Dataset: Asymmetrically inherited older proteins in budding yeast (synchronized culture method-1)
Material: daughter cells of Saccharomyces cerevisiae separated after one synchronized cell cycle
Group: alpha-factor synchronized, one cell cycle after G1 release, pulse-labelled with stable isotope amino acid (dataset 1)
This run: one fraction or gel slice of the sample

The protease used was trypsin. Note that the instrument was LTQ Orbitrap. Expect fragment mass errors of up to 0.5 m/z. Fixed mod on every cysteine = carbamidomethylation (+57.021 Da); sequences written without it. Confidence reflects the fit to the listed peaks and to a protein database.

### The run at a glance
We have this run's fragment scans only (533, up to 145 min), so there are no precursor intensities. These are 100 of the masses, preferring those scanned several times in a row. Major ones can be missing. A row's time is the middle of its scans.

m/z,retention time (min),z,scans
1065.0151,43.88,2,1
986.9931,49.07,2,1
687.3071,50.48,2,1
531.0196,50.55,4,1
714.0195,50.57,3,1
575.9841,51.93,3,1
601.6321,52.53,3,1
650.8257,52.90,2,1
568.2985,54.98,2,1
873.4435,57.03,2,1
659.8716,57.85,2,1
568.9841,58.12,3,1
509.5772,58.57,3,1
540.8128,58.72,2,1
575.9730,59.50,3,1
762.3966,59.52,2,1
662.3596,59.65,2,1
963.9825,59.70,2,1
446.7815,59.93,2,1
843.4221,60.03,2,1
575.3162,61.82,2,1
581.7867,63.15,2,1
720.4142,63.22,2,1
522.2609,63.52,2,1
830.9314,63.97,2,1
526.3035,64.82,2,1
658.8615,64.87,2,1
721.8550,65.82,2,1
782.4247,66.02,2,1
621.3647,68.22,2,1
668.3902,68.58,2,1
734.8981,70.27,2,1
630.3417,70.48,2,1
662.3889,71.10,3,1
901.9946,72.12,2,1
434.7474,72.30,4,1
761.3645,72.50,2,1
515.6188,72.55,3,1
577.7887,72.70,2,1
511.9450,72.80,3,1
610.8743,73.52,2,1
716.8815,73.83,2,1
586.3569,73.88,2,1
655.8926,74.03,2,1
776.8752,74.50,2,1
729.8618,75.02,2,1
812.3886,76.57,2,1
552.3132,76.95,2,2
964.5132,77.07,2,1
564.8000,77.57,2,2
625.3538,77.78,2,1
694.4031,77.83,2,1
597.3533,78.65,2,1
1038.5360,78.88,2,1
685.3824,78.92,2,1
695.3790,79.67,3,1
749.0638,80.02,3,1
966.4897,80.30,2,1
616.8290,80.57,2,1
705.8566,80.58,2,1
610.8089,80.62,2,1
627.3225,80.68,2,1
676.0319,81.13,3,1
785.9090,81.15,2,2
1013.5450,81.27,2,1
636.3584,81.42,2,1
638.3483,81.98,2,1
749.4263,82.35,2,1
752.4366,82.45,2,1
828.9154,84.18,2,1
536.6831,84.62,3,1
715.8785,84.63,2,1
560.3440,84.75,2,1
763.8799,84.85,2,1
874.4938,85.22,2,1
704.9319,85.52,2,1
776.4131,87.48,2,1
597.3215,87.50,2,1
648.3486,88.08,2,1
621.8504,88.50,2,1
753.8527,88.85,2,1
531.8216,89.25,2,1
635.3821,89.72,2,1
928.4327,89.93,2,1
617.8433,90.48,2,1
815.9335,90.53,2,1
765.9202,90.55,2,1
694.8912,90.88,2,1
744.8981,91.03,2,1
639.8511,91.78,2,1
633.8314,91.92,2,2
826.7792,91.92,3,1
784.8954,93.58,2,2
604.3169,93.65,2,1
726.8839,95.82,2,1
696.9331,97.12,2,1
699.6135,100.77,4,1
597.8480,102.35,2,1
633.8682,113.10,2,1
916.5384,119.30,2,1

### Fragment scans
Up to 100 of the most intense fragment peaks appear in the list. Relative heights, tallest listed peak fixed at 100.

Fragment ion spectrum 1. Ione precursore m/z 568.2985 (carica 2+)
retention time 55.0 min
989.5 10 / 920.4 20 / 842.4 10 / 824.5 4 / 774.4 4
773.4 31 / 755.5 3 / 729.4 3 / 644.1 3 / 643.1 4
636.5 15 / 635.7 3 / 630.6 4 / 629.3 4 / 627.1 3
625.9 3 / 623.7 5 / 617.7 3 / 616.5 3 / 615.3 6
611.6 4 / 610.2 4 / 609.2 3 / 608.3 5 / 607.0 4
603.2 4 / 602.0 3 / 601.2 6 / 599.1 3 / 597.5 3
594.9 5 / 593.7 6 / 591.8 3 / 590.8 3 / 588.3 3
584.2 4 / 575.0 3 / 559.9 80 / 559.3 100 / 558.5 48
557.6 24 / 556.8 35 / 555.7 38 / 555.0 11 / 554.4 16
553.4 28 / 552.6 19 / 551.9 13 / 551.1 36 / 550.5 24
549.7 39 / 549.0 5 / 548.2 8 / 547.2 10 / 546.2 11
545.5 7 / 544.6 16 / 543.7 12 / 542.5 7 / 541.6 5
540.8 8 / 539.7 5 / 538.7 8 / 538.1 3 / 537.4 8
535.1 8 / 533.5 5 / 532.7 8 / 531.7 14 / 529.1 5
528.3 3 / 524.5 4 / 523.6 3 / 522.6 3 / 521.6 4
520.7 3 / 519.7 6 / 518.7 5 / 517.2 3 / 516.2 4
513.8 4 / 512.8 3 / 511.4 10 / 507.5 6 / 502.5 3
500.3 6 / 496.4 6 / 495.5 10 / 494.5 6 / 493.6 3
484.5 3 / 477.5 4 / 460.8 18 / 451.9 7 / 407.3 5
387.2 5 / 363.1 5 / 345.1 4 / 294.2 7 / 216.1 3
Rank 1: NTFHTQIFK (prob. 99%)
Assigned peaks:
216.1: b2
294.2: y2
345.1: b3-H2O
363.1: b3
407.3: y3
460.8: y7 2+
495.5: b8 2+
500.3: b4
511.4: y8 2+
535.1: y4
559.3: p-H2O 2+
584.2: b5-NH3
636.5: y5
729.4: b6
773.4: y6
774.4: y6 isotope
824.5: b7-H2O
842.4: b7
920.4: y7
989.5: b8

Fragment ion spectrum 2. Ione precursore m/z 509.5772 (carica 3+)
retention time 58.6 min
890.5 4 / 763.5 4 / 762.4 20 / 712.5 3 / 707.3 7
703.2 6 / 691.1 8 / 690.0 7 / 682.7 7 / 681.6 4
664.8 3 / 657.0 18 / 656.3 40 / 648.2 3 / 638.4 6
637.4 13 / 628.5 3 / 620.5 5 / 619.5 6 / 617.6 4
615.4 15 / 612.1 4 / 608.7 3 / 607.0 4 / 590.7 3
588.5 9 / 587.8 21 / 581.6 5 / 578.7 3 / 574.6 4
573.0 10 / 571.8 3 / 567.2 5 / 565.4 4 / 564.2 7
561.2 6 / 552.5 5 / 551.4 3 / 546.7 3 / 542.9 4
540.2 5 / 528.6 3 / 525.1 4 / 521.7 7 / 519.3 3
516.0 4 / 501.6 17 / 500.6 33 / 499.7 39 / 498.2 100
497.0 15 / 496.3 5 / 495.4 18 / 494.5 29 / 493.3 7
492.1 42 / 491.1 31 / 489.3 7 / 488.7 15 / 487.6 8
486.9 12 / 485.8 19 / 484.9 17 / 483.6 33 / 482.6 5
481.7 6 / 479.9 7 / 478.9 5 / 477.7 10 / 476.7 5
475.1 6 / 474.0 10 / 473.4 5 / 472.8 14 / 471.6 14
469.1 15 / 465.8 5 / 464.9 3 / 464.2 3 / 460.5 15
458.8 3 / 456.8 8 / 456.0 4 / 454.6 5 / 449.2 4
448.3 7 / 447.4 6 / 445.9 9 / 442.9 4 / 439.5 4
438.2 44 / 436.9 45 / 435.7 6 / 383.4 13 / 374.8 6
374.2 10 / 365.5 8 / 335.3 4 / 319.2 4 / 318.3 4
Rank 1: NTHFHQFSYFAK (prob. 98%)
Assigned peaks:
383.4: b6 2+
445.9: y7 2+
456.8: b7 2+
573.0: b9-H2O 2+
587.8: y9 2+
615.4: y5
637.4: b5
638.4: b5 isotope
656.3: y10 2+
691.1: b11 2+
762.4: y6
763.5: y6 isotope
890.5: y7

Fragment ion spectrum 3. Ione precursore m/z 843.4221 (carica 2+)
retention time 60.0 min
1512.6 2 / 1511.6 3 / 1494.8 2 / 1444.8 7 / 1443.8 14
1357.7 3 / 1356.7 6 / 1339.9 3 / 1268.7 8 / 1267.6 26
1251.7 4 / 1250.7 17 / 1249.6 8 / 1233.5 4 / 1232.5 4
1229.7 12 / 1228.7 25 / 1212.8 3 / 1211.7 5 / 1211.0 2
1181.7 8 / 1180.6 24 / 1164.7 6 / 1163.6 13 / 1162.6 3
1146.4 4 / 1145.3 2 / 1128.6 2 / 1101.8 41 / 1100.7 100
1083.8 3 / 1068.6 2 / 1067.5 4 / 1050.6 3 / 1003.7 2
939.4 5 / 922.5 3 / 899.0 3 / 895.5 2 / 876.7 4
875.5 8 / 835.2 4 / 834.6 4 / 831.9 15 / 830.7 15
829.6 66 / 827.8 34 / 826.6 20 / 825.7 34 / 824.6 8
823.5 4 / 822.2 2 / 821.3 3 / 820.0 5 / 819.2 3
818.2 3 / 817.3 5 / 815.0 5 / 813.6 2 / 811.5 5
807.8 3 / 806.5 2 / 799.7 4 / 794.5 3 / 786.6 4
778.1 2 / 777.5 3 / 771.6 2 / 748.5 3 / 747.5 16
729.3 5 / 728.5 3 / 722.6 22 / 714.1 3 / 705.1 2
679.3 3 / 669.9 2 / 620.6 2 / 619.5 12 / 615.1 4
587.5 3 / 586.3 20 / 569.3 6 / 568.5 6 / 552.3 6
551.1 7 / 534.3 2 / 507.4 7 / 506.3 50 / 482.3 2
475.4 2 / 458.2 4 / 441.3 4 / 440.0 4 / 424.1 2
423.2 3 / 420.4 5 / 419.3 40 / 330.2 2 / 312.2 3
Rank 1: NQSQQPQQQLSPFR (prob. 99%)
Assigned peaks:
312.2: b3-H2O
330.2: b3
419.3: y3
420.4: y3 isotope
458.2: b4
506.3: y4
507.4: y4 isotope
568.5: b5-H2O
569.3: b5-NH3
586.3: b5
587.5: b5 isotope
619.5: y5
620.6: y5 isotope
722.6: y12 2+
747.5: y6
748.5: y6 isotope
811.5: b7
875.5: y7
876.7: y7 isotope
922.5: b8-NH3
939.4: b8
1067.5: b9
1068.6: b9 isotope
1100.7: y9
1101.8: y9 isotope
1162.6: b10-H2O
1163.6: b10-NH3
1164.7: b10-NH3 isotope
1180.6: b10
1181.7: b10 isotope
1211.7: y10-NH3
1212.8: y10-NH3 isotope
1228.7: y10
1229.7: y10 isotope
1249.6: b11-H2O
1250.7: b11-NH3
1251.7: b11-NH3 isotope
1267.6: b11
1268.7: b11 isotope
1356.7: y11
1357.7: y11 isotope
1443.8: y12
1444.8: y12 isotope
1494.8: b13-NH3

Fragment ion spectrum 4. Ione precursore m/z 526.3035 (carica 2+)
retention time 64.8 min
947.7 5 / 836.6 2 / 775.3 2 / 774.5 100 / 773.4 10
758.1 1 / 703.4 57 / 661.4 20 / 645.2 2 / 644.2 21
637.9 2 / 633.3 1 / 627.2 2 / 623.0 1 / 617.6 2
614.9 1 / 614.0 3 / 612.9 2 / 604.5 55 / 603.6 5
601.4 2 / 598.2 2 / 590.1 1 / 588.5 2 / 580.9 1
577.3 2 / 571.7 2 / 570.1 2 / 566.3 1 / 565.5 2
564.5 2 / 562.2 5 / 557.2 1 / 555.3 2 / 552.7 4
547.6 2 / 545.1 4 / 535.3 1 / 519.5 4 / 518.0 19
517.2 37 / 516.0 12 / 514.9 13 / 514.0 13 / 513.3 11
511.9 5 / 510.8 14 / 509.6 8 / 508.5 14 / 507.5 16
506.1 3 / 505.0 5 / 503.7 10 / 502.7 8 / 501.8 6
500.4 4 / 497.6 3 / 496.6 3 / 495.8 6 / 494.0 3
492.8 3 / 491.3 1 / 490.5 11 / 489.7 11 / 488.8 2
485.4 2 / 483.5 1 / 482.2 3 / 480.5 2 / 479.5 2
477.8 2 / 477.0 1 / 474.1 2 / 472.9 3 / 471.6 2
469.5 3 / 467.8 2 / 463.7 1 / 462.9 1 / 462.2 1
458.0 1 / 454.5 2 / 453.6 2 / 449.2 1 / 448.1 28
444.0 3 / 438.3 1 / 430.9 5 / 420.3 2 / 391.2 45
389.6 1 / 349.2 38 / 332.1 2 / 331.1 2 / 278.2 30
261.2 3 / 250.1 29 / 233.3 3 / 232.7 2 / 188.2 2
Rank 1: NYAVNVPLR(+6) (prob. 99%)
Assigned peaks:
250.1: a2
261.2: b2-NH3
278.2: b2
332.1: b3-NH3
349.2: b3
391.2: y3
448.1: b4
449.2: b4 isotope
490.5: y4
491.3: y4 isotope
517.2: p-H2O 2+
562.2: b5
604.5: y5
644.2: b6-NH3
645.2: b6-NH3 isotope
661.4: b6
703.4: y6
774.5: y7
775.3: y7 isotope

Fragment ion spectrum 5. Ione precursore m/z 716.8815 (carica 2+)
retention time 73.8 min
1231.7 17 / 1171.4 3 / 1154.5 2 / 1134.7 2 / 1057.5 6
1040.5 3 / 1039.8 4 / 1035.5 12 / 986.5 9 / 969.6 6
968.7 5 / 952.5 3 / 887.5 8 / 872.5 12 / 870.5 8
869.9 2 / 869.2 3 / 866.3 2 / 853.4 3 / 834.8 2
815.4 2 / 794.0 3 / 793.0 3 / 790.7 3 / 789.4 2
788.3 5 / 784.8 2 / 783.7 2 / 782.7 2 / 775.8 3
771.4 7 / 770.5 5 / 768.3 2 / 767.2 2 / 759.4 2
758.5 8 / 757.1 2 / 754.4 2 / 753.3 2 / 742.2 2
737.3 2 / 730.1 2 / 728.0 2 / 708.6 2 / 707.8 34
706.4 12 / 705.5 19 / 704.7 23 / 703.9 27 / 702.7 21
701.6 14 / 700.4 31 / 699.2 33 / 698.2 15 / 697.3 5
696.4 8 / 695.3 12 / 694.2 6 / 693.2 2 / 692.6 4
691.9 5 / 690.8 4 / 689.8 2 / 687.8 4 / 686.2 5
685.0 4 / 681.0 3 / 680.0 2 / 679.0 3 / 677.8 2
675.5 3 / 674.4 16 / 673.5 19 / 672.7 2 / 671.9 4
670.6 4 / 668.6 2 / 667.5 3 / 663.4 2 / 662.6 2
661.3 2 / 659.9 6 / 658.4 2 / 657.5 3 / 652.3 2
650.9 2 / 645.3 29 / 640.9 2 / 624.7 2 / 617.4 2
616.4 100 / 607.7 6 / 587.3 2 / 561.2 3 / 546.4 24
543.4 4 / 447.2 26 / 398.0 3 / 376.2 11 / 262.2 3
Rank 1: NSPVYNIVVANSR (prob. 99%)
Assigned peaks:
262.2: y2
376.2: y3
447.2: y4
543.4: b5-H2O
546.4: y5
616.4: y11 2+
645.3: y6
659.9: y12 2+
707.8: p-H2O 2+
758.5: y7
759.4: y7 isotope
770.5: b7-H2O
771.4: b7-NH3
788.3: b7
789.4: b7 isotope
870.5: b8-NH3
872.5: y8
887.5: b8
969.6: b9-NH3
986.5: b9
1035.5: y9
1040.5: b10-NH3
1057.5: b10
1134.7: y10
1231.7: y11

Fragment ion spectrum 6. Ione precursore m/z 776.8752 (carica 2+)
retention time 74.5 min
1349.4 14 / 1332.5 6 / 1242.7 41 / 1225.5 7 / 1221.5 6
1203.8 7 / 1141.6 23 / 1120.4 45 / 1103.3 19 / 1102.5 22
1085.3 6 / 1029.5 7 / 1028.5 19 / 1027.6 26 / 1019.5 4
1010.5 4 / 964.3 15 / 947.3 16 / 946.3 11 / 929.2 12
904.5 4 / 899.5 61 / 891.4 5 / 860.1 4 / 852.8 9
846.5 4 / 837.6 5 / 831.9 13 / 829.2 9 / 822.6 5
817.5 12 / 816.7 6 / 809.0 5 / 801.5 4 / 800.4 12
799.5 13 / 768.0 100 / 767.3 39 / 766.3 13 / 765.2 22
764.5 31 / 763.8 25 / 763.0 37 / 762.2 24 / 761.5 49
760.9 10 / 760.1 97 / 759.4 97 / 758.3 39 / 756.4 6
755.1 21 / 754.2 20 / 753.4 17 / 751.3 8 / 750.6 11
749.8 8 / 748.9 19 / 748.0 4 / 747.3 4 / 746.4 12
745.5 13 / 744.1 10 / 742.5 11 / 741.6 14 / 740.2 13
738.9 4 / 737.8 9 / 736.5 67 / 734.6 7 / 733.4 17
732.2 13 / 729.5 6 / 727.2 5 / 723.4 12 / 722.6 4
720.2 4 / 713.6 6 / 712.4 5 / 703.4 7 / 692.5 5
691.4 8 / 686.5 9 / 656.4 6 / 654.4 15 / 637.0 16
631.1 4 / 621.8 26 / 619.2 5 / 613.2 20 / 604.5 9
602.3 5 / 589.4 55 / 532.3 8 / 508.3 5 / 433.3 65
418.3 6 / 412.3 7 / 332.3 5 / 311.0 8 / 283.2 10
Rank 1: FYTNQYFGVTQGK (prob. 99%)
Assigned peaks:
283.2: a2
332.3: y3
412.3: b3
433.3: y4
508.3: b4-H2O
532.3: y5
589.4: y6
621.8: y11 2+
654.4: b5
703.4: y12 2+
736.5: y7
768.0: p-H2O 2+
799.5: b6-H2O
817.5: b6
899.5: y8
1010.5: y9-NH3
1027.6: y9
1028.5: y9 isotope
1102.5: b9-H2O
1103.3: b9-H2O isotope
1141.6: y10
1221.5: b10
1225.5: y11-NH3
1242.7: y11

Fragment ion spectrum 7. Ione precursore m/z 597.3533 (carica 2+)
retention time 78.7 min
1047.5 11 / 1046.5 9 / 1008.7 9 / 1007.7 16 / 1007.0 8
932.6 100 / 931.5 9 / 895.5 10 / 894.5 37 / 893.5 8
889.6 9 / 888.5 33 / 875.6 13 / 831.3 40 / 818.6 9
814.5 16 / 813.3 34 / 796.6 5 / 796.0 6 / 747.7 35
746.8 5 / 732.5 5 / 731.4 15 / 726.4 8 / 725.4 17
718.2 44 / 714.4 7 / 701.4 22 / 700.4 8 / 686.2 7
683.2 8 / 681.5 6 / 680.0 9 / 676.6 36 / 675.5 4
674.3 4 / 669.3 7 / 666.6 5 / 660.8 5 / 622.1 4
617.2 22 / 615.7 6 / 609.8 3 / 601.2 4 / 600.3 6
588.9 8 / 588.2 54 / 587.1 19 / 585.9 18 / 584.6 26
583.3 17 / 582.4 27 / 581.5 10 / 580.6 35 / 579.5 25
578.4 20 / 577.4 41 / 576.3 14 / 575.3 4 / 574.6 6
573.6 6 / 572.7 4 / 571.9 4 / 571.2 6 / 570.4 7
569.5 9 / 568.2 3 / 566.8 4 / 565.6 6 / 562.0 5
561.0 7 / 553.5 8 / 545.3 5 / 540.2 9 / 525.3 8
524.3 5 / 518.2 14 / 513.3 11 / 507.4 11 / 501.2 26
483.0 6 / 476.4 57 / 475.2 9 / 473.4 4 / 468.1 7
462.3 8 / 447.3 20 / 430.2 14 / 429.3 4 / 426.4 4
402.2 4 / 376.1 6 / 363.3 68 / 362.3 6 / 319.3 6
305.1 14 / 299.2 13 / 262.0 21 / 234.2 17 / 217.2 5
Rank 1: NFGGAAVTIPLK(+6) (prob. 99%)
Assigned peaks:
234.2: a2
262.0: b2
319.3: b3
363.3: y3
376.1: b4
430.2: b5-NH3
447.3: b5
476.4: y4
501.2: b6-NH3
518.2: b6
577.4: y5
578.4: y5 isotope
588.2: p-H2O 2+
600.3: b7-NH3
617.2: b7
676.6: y6
700.4: b8-H2O
701.4: b8-NH3
718.2: b8
747.7: y7
818.6: y8
831.3: b9
875.6: y9
932.6: y10

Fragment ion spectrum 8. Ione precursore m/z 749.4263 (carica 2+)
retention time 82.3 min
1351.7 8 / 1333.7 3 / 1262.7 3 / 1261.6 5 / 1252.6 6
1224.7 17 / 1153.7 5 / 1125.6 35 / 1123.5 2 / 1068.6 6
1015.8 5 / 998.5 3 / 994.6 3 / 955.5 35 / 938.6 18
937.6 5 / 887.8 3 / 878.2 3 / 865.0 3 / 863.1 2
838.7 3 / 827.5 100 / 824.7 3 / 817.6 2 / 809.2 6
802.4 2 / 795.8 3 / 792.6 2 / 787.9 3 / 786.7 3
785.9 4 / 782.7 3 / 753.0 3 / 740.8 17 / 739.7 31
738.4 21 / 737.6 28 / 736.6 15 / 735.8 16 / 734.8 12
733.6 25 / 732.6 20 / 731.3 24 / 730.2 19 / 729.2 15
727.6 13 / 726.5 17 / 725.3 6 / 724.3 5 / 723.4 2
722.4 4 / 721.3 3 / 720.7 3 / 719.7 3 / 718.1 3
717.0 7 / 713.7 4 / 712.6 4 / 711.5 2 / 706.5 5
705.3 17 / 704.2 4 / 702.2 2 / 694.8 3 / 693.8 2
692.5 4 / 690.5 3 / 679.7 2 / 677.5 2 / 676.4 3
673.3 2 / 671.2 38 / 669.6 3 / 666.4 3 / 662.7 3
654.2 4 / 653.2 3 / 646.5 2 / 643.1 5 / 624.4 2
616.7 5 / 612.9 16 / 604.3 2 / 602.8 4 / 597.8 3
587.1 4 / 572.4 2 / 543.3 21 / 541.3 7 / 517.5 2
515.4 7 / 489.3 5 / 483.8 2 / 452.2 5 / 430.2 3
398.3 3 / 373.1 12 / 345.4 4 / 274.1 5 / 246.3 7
Rank 1: CIVGLQPNGTIVVK (prob. 99%)
Assigned peaks:
274.1: b2
373.1: b3
430.2: b4
543.3: b5
612.9: y12 2+
654.2: b6-NH3
671.2: b6
730.2: y7
827.5: y8
937.6: y9-H2O
938.6: y9-NH3
955.5: y9
1068.6: y10
1125.6: y11
1153.7: b11
1224.7: y12
1252.6: b12
1333.7: b13-H2O
1351.7: b13

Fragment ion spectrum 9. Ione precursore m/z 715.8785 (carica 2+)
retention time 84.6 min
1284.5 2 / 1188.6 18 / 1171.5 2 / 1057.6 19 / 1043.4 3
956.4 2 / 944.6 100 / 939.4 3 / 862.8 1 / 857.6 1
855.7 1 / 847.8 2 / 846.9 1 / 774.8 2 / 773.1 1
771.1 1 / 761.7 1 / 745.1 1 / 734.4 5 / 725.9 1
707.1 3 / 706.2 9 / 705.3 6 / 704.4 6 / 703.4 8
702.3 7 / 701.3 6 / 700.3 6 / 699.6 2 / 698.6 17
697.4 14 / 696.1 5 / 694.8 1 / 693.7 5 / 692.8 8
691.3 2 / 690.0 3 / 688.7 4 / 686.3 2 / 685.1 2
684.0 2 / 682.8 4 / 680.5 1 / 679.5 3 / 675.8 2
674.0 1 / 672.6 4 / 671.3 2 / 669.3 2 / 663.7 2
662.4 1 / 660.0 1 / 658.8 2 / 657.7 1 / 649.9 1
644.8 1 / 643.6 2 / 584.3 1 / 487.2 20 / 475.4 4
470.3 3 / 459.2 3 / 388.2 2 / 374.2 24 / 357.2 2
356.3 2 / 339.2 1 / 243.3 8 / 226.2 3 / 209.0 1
Rank 1: NQMLPICVSQLK (prob. 99%)
Assigned peaks:
226.2: b2-NH3
243.3: b2 or y2-NH3
357.2: b3-NH3
374.2: b3
388.2: y3
459.2: a4
470.3: b4-NH3
475.4: y4
487.2: b4
658.8: y11 2+
679.5: b6-H2O
680.5: b6-H2O isotope
697.4: b6
734.4: y6
939.4: b8-NH3
944.6: y8
956.4: b8
1043.4: b9
1057.6: y9
1171.5: b10
1188.6: y10

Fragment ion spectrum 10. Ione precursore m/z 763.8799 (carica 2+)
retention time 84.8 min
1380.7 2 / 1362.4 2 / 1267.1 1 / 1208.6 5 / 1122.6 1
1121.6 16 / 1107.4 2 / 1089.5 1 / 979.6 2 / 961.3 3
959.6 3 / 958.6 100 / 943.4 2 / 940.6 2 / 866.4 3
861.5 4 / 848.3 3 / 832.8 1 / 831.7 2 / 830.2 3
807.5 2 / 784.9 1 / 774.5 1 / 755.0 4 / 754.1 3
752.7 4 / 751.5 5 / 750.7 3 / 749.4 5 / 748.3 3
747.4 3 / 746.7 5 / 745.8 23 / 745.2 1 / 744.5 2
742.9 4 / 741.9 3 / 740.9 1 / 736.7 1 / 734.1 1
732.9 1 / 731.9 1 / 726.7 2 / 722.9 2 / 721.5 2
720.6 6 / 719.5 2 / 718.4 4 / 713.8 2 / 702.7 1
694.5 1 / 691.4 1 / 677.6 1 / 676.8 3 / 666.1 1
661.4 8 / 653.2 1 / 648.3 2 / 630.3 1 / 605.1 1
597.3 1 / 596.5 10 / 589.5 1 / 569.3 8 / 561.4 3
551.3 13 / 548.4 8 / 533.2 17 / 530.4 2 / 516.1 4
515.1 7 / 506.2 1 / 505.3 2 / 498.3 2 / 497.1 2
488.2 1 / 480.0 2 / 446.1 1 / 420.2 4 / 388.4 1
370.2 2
Rank 1: SSGSSYPSLLQCLK (prob. 99%)
Assigned peaks:
420.2: y3
548.4: y4
551.3: b6-H2O
561.4: y9 2+
569.3: b6
661.4: y5
720.6: y13 2+
755.0: p-H2O 2+
861.5: y7
866.4: b9
958.6: y8
959.6: y8 isotope
1121.6: y9
1122.6: y9 isotope
1208.6: y10
1380.7: b13

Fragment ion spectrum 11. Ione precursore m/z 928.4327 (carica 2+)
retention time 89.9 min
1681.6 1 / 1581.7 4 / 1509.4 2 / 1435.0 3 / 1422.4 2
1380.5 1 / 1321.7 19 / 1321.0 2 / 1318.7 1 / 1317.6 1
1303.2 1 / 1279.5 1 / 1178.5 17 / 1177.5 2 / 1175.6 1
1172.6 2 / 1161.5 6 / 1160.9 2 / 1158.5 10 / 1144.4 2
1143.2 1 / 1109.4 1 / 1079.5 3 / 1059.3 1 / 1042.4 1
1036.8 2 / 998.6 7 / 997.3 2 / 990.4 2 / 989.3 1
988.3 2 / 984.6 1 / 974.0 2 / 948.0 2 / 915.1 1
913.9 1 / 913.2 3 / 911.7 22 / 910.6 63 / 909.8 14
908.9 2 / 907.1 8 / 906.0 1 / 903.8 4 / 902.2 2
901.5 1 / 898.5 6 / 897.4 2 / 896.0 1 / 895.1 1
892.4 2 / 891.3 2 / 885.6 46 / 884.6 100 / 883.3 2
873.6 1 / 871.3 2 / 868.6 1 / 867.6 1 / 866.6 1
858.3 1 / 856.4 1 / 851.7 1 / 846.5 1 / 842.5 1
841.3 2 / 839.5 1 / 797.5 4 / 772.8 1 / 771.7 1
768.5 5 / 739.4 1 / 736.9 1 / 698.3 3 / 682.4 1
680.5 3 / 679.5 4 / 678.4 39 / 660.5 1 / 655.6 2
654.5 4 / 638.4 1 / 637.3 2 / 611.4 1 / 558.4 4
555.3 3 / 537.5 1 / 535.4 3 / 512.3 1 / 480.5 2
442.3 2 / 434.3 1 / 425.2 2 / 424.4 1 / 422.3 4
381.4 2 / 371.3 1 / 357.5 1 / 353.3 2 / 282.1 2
Rank 1: NCFIYCSNLPFSTAR(+6) (prob. 90%)
Assigned peaks:
535.4: b4
698.3: b5
797.5: y7
841.3: b6-NH3
998.6: y9
1158.5: y10
1172.6: b9
1321.7: y11
1435.0: y12
1581.7: y13

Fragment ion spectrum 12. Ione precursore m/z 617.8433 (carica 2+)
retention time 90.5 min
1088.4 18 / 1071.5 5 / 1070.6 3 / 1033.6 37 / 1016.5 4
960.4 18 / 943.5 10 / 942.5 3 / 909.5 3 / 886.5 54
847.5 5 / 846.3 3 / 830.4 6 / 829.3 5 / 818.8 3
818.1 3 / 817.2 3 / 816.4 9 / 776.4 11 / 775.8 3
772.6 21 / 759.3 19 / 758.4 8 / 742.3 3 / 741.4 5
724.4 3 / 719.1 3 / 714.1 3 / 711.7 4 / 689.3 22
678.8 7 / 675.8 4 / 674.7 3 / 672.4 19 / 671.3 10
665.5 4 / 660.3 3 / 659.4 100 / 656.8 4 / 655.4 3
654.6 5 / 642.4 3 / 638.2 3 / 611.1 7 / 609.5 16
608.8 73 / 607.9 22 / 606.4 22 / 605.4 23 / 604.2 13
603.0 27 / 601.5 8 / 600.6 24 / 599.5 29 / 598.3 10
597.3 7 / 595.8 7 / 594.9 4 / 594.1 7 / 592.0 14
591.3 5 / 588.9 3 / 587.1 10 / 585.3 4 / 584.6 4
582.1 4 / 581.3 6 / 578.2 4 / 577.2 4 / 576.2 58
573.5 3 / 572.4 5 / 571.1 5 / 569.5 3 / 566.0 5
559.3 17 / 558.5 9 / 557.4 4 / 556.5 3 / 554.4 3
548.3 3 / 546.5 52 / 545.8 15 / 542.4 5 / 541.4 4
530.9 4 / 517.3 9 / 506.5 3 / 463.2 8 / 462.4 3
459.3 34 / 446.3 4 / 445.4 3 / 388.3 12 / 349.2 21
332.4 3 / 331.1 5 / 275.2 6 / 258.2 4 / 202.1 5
Rank 1: NSFNILSAIQK (prob. 99%)
Assigned peaks:
202.1: b2
258.2: y2-NH3
275.2: y2
331.1: b3-H2O
349.2: b3
388.3: y3
446.3: b4-NH3
459.3: y4
463.2: b4
517.3: y9 2+
546.5: y5
559.3: b5-NH3
576.2: b5
577.2: b5 isotope
608.8: p-H2O 2+
642.4: y6-NH3
659.4: y6
660.3: y6 isotope
671.3: b6-H2O
672.4: b6-NH3
689.3: b6
758.4: b7-H2O
759.3: b7-NH3
772.6: y7
776.4: b7
830.4: b8-NH3
847.5: b8
886.5: y8
942.5: b9-H2O
943.5: b9-NH3
960.4: b9
1033.6: y9
1070.6: b10-H2O
1071.5: b10-NH3
1088.4: b10

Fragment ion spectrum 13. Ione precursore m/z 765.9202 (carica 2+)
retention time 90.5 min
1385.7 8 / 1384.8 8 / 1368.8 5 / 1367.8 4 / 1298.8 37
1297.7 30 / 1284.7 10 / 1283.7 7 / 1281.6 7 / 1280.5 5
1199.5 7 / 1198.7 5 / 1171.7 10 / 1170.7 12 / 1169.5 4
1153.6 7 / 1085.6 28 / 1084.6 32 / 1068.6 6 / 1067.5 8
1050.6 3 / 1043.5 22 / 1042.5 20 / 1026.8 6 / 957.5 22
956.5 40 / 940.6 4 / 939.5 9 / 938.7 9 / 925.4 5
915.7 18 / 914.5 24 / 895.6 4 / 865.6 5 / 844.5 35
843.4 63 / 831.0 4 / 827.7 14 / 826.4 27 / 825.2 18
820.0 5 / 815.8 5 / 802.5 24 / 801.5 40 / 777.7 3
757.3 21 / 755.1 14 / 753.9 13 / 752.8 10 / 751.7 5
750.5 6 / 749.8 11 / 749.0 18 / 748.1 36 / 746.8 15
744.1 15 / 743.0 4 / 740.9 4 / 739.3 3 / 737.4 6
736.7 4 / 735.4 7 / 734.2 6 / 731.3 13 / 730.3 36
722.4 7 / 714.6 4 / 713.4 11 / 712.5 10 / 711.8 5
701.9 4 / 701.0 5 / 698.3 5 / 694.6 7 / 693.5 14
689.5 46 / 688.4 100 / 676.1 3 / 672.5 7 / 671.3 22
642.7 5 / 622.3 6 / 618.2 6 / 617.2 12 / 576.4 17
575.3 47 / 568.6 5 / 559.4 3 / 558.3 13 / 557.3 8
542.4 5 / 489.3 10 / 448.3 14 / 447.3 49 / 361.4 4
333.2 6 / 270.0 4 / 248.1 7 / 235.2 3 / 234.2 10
Rank 1: SCLQQLILQNVSK (prob. 99%)
Assigned peaks:
234.2: y2
248.1: b2
447.3: y4
448.3: y4 isotope
489.3: b4
557.3: y5-H2O
558.3: y5-NH3
559.4: y5-NH3 isotope
575.3: y5
576.4: y5 isotope
617.2: b5
618.2: b5 isotope
671.3: y6-NH3
672.5: y6-NH3 isotope
688.4: y6
689.5: y6 isotope
713.4: b6-NH3 or y12-H2O 2+
722.4: y12 2+
730.3: b6
731.3: b6 isotope
801.5: y7
802.5: y7 isotope
826.4: b7-NH3
843.4: b7
844.5: b7 isotope
914.5: y8
939.5: b8-NH3
940.6: b8-NH3 isotope
956.5: b8
957.5: b8 isotope
1042.5: y9
1067.5: b9-NH3
1068.6: b9-NH3 isotope
1084.6: b9
1085.6: b9 isotope
1153.6: y10-NH3
1170.7: y10
1171.7: y10 isotope
1198.7: b10
1283.7: y11
1297.7: b11
1367.8: b12-NH3
1384.8: b12
1385.7: b12 isotope

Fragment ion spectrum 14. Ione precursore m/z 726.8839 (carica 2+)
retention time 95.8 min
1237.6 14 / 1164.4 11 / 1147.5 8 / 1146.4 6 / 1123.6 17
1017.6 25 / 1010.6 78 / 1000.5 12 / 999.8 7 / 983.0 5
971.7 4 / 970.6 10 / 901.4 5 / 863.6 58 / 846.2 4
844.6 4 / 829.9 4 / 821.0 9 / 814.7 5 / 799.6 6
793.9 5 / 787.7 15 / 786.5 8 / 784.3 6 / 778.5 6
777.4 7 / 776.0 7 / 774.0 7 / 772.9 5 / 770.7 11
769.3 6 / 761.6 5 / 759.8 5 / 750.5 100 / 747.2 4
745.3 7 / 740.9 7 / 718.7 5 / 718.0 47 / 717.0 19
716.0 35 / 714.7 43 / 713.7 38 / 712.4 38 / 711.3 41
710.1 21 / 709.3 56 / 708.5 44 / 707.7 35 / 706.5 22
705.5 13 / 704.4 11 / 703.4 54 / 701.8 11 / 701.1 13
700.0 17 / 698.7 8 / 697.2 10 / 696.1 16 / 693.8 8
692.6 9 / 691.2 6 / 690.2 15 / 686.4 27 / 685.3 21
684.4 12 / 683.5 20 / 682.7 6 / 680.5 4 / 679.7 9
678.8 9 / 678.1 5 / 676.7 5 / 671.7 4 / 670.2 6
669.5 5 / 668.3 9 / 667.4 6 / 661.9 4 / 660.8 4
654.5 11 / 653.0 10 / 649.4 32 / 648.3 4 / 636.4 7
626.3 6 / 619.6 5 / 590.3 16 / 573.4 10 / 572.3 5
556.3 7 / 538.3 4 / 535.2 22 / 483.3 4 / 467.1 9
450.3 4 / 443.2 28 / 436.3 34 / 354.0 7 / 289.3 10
Rank 1: NTNLFITNVFNR (prob. 99%)
Assigned peaks:
289.3: y2
436.3: y3
443.2: b4
535.2: y4
572.3: b5-H2O
573.4: b5-NH3
590.3: b5
649.4: y5
686.4: b6-NH3
703.4: b6
704.4: b6 isotope
718.0: p-H2O 2+
750.5: y6
786.5: b7-H2O
863.6: y7
901.4: b8-NH3
1000.5: b9-NH3
1010.6: y8
1017.6: b9
1123.6: y9
1237.6: y10

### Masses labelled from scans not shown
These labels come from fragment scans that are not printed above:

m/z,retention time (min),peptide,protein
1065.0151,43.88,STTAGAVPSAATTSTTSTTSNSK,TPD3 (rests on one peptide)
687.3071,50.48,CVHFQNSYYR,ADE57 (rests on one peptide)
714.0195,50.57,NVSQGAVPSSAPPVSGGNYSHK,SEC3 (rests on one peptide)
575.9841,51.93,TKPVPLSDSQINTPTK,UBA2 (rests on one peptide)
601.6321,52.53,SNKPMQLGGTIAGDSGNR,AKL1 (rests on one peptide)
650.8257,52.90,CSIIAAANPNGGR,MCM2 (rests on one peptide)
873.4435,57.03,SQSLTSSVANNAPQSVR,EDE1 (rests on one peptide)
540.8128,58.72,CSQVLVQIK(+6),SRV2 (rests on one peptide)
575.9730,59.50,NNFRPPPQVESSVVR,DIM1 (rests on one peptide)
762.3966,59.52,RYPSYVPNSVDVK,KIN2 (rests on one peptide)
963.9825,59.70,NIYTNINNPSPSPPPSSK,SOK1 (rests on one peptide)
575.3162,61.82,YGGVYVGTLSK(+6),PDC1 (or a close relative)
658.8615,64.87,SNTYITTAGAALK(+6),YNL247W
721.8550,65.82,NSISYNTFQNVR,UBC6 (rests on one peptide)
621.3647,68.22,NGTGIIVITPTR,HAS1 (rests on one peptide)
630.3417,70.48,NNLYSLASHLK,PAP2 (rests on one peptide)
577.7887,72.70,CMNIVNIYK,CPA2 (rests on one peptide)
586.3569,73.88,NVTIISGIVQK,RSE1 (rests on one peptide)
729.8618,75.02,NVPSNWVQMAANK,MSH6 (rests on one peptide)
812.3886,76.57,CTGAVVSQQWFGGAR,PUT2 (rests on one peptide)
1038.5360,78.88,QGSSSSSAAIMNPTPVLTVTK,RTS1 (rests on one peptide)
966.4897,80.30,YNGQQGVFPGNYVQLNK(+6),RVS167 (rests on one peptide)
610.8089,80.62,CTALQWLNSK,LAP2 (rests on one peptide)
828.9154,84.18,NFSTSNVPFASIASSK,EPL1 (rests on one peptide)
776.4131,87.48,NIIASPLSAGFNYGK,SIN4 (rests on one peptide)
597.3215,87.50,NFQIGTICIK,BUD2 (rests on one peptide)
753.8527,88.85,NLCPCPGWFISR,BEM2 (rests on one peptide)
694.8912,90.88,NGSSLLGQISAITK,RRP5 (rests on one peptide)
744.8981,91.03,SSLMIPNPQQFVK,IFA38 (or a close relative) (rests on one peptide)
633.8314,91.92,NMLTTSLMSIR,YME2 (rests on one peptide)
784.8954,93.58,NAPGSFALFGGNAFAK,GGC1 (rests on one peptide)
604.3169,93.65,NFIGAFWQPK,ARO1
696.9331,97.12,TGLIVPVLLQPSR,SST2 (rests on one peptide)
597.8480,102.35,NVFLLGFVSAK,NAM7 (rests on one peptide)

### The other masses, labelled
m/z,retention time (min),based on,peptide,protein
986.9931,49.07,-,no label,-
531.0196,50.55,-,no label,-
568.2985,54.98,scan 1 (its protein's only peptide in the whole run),NTFHTQIFK,GDH2 (rests on one peptide)
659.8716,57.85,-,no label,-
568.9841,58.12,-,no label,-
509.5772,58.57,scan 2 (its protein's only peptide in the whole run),NTHFHQFSYFAK,ERV46 (rests on one peptide)
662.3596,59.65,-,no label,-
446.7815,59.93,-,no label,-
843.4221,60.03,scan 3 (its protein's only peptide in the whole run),NQSQQPQQQLSPFR,SSD1 (rests on one peptide)
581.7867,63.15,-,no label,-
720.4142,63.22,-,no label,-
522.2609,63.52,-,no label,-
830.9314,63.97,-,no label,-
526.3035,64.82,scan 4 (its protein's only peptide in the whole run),NYAVNVPLR(+6),RPD3 (rests on one peptide)
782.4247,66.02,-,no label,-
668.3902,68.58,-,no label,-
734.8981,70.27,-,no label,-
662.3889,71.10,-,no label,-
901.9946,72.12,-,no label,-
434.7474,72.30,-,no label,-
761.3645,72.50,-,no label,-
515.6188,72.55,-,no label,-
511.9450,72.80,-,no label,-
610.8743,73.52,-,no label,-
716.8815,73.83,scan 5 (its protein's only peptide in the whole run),NSPVYNIVVANSR,MRPS16 (rests on one peptide)
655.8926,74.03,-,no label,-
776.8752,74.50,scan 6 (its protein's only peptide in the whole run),FYTNQYFGVTQGK,RTF1 (rests on one peptide)
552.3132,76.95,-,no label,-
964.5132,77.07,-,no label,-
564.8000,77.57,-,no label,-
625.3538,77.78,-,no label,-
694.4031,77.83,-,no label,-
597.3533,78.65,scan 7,NFGGAAVTIPLK(+6),ARO1
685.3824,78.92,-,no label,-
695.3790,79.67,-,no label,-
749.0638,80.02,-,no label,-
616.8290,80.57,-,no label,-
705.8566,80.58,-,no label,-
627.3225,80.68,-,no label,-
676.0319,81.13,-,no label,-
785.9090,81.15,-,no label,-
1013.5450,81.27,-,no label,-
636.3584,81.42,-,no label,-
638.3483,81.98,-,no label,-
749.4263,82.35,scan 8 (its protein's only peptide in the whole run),CIVGLQPNGTIVVK,TAE1 (rests on one peptide)
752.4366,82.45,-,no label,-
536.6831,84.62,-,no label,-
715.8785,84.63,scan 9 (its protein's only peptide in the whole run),NQMLPICVSQLK,MDH2 (rests on one peptide)
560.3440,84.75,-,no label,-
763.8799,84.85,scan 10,SSGSSYPSLLQCLK,"Trypsin (P00761) of Sus scrofa, a contaminant"
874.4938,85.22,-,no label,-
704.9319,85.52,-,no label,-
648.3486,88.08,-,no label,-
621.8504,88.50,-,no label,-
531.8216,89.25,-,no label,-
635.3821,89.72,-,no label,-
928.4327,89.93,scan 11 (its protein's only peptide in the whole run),NCFIYCSNLPFSTAR(+6),GBP2 (rests on one peptide)
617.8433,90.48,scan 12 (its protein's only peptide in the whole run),NSFNILSAIQK,DBP5 (rests on one peptide)
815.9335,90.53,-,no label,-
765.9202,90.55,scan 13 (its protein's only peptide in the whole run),SCLQQLILQNVSK,SEC7 (rests on one peptide)
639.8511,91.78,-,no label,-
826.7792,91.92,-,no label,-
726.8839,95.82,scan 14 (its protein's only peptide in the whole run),NTNLFITNVFNR,LSM8 (rests on one peptide)
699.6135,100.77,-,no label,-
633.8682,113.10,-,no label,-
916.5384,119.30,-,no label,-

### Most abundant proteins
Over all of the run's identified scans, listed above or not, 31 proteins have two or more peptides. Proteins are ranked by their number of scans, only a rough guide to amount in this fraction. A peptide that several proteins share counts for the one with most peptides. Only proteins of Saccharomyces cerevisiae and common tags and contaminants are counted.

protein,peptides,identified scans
"Pyruvate decarboxylase isozyme 1 (PDC1, P06169)",4,7
"Fatty acid synthase subunit beta (FAS1, P07149)",4,5
"Non-selective voltage-gated ion channel 1 (POR1, P04840)",3,4
"Polyadenylate-binding protein, cytoplasmic and nuclear (PAB1, P04147)",3,4
"Cell division control protein 48 (CDC48, P25694)",3,4
"Pyruvate kinase 1 (CDC19, P00549)",3,3
"Trypsin (P00761, Sus scrofa), a common contaminant",3,3
"Cysteine--tRNA ligase (YNL247W, P53852)",2,3
"WW domain-containing protein WWM1 (WWM1, P43582)",2,3
"Alcohol dehydrogenase 1 (ADH1, P00330)",2,3
"Nicotinate phosphoribosyltransferase (NPT1, P39683)",2,3
"Nucleoporin NUP2 (NUP2, P32499)",2,3
"D-2-hydroxyglutarate--pyruvate transhydrogenase DLD3 (DLD3, P39976)",2,3
"Glyceraldehyde-3-phosphate dehydrogenase 3 (TDH3, P00359) (or a close relative)",2,3
"26S proteasome regulatory subunit RPN2 (RPN2, P32565)",2,3
"Isoleucine--tRNA ligase, cytoplasmic (ILS1, P09436)",2,3
"Actin patches distal protein 1 (APD1, P38281)",2,3
"Nucleoside diphosphate kinase (YNK1, P36010)",2,2
"Large ribosomal subunit protein uL4A (RPL4A, P10664)",2,2
"Protein SMY2 (SMY2, P32909)",2,2
"Pentafunctional AROM polypeptide (ARO1, P08566)",2,2
"ATP-dependent RNA helicase SUB2 (SUB2, Q07478)",2,2
"Exosome complex component RRP4 (RRP4, P38792)",2,2
"D-arabinono-1,4-lactone oxidase (ALO1, P54783)",2,2
"Phosphoglycerate mutase 1 (GPM1, P00950)",2,2
"C-1-tetrahydrofolate synthase, cytoplasmic (ADE3, P07245)",2,2
"Eukaryotic translation initiation factor 3 subunit B (PRT1, P06103)",2,2
"Mitochondrial oxaloacetate transport protein (OAC1, P32332)",2,2
"Asparagine--tRNA ligase, cytoplasmic (DED81, P38707)",2,2
"Protein SCP160 (SCP160, P06105)",2,2
"SWI5-dependent HO expression protein 3 (SHE3, P38272)",2,2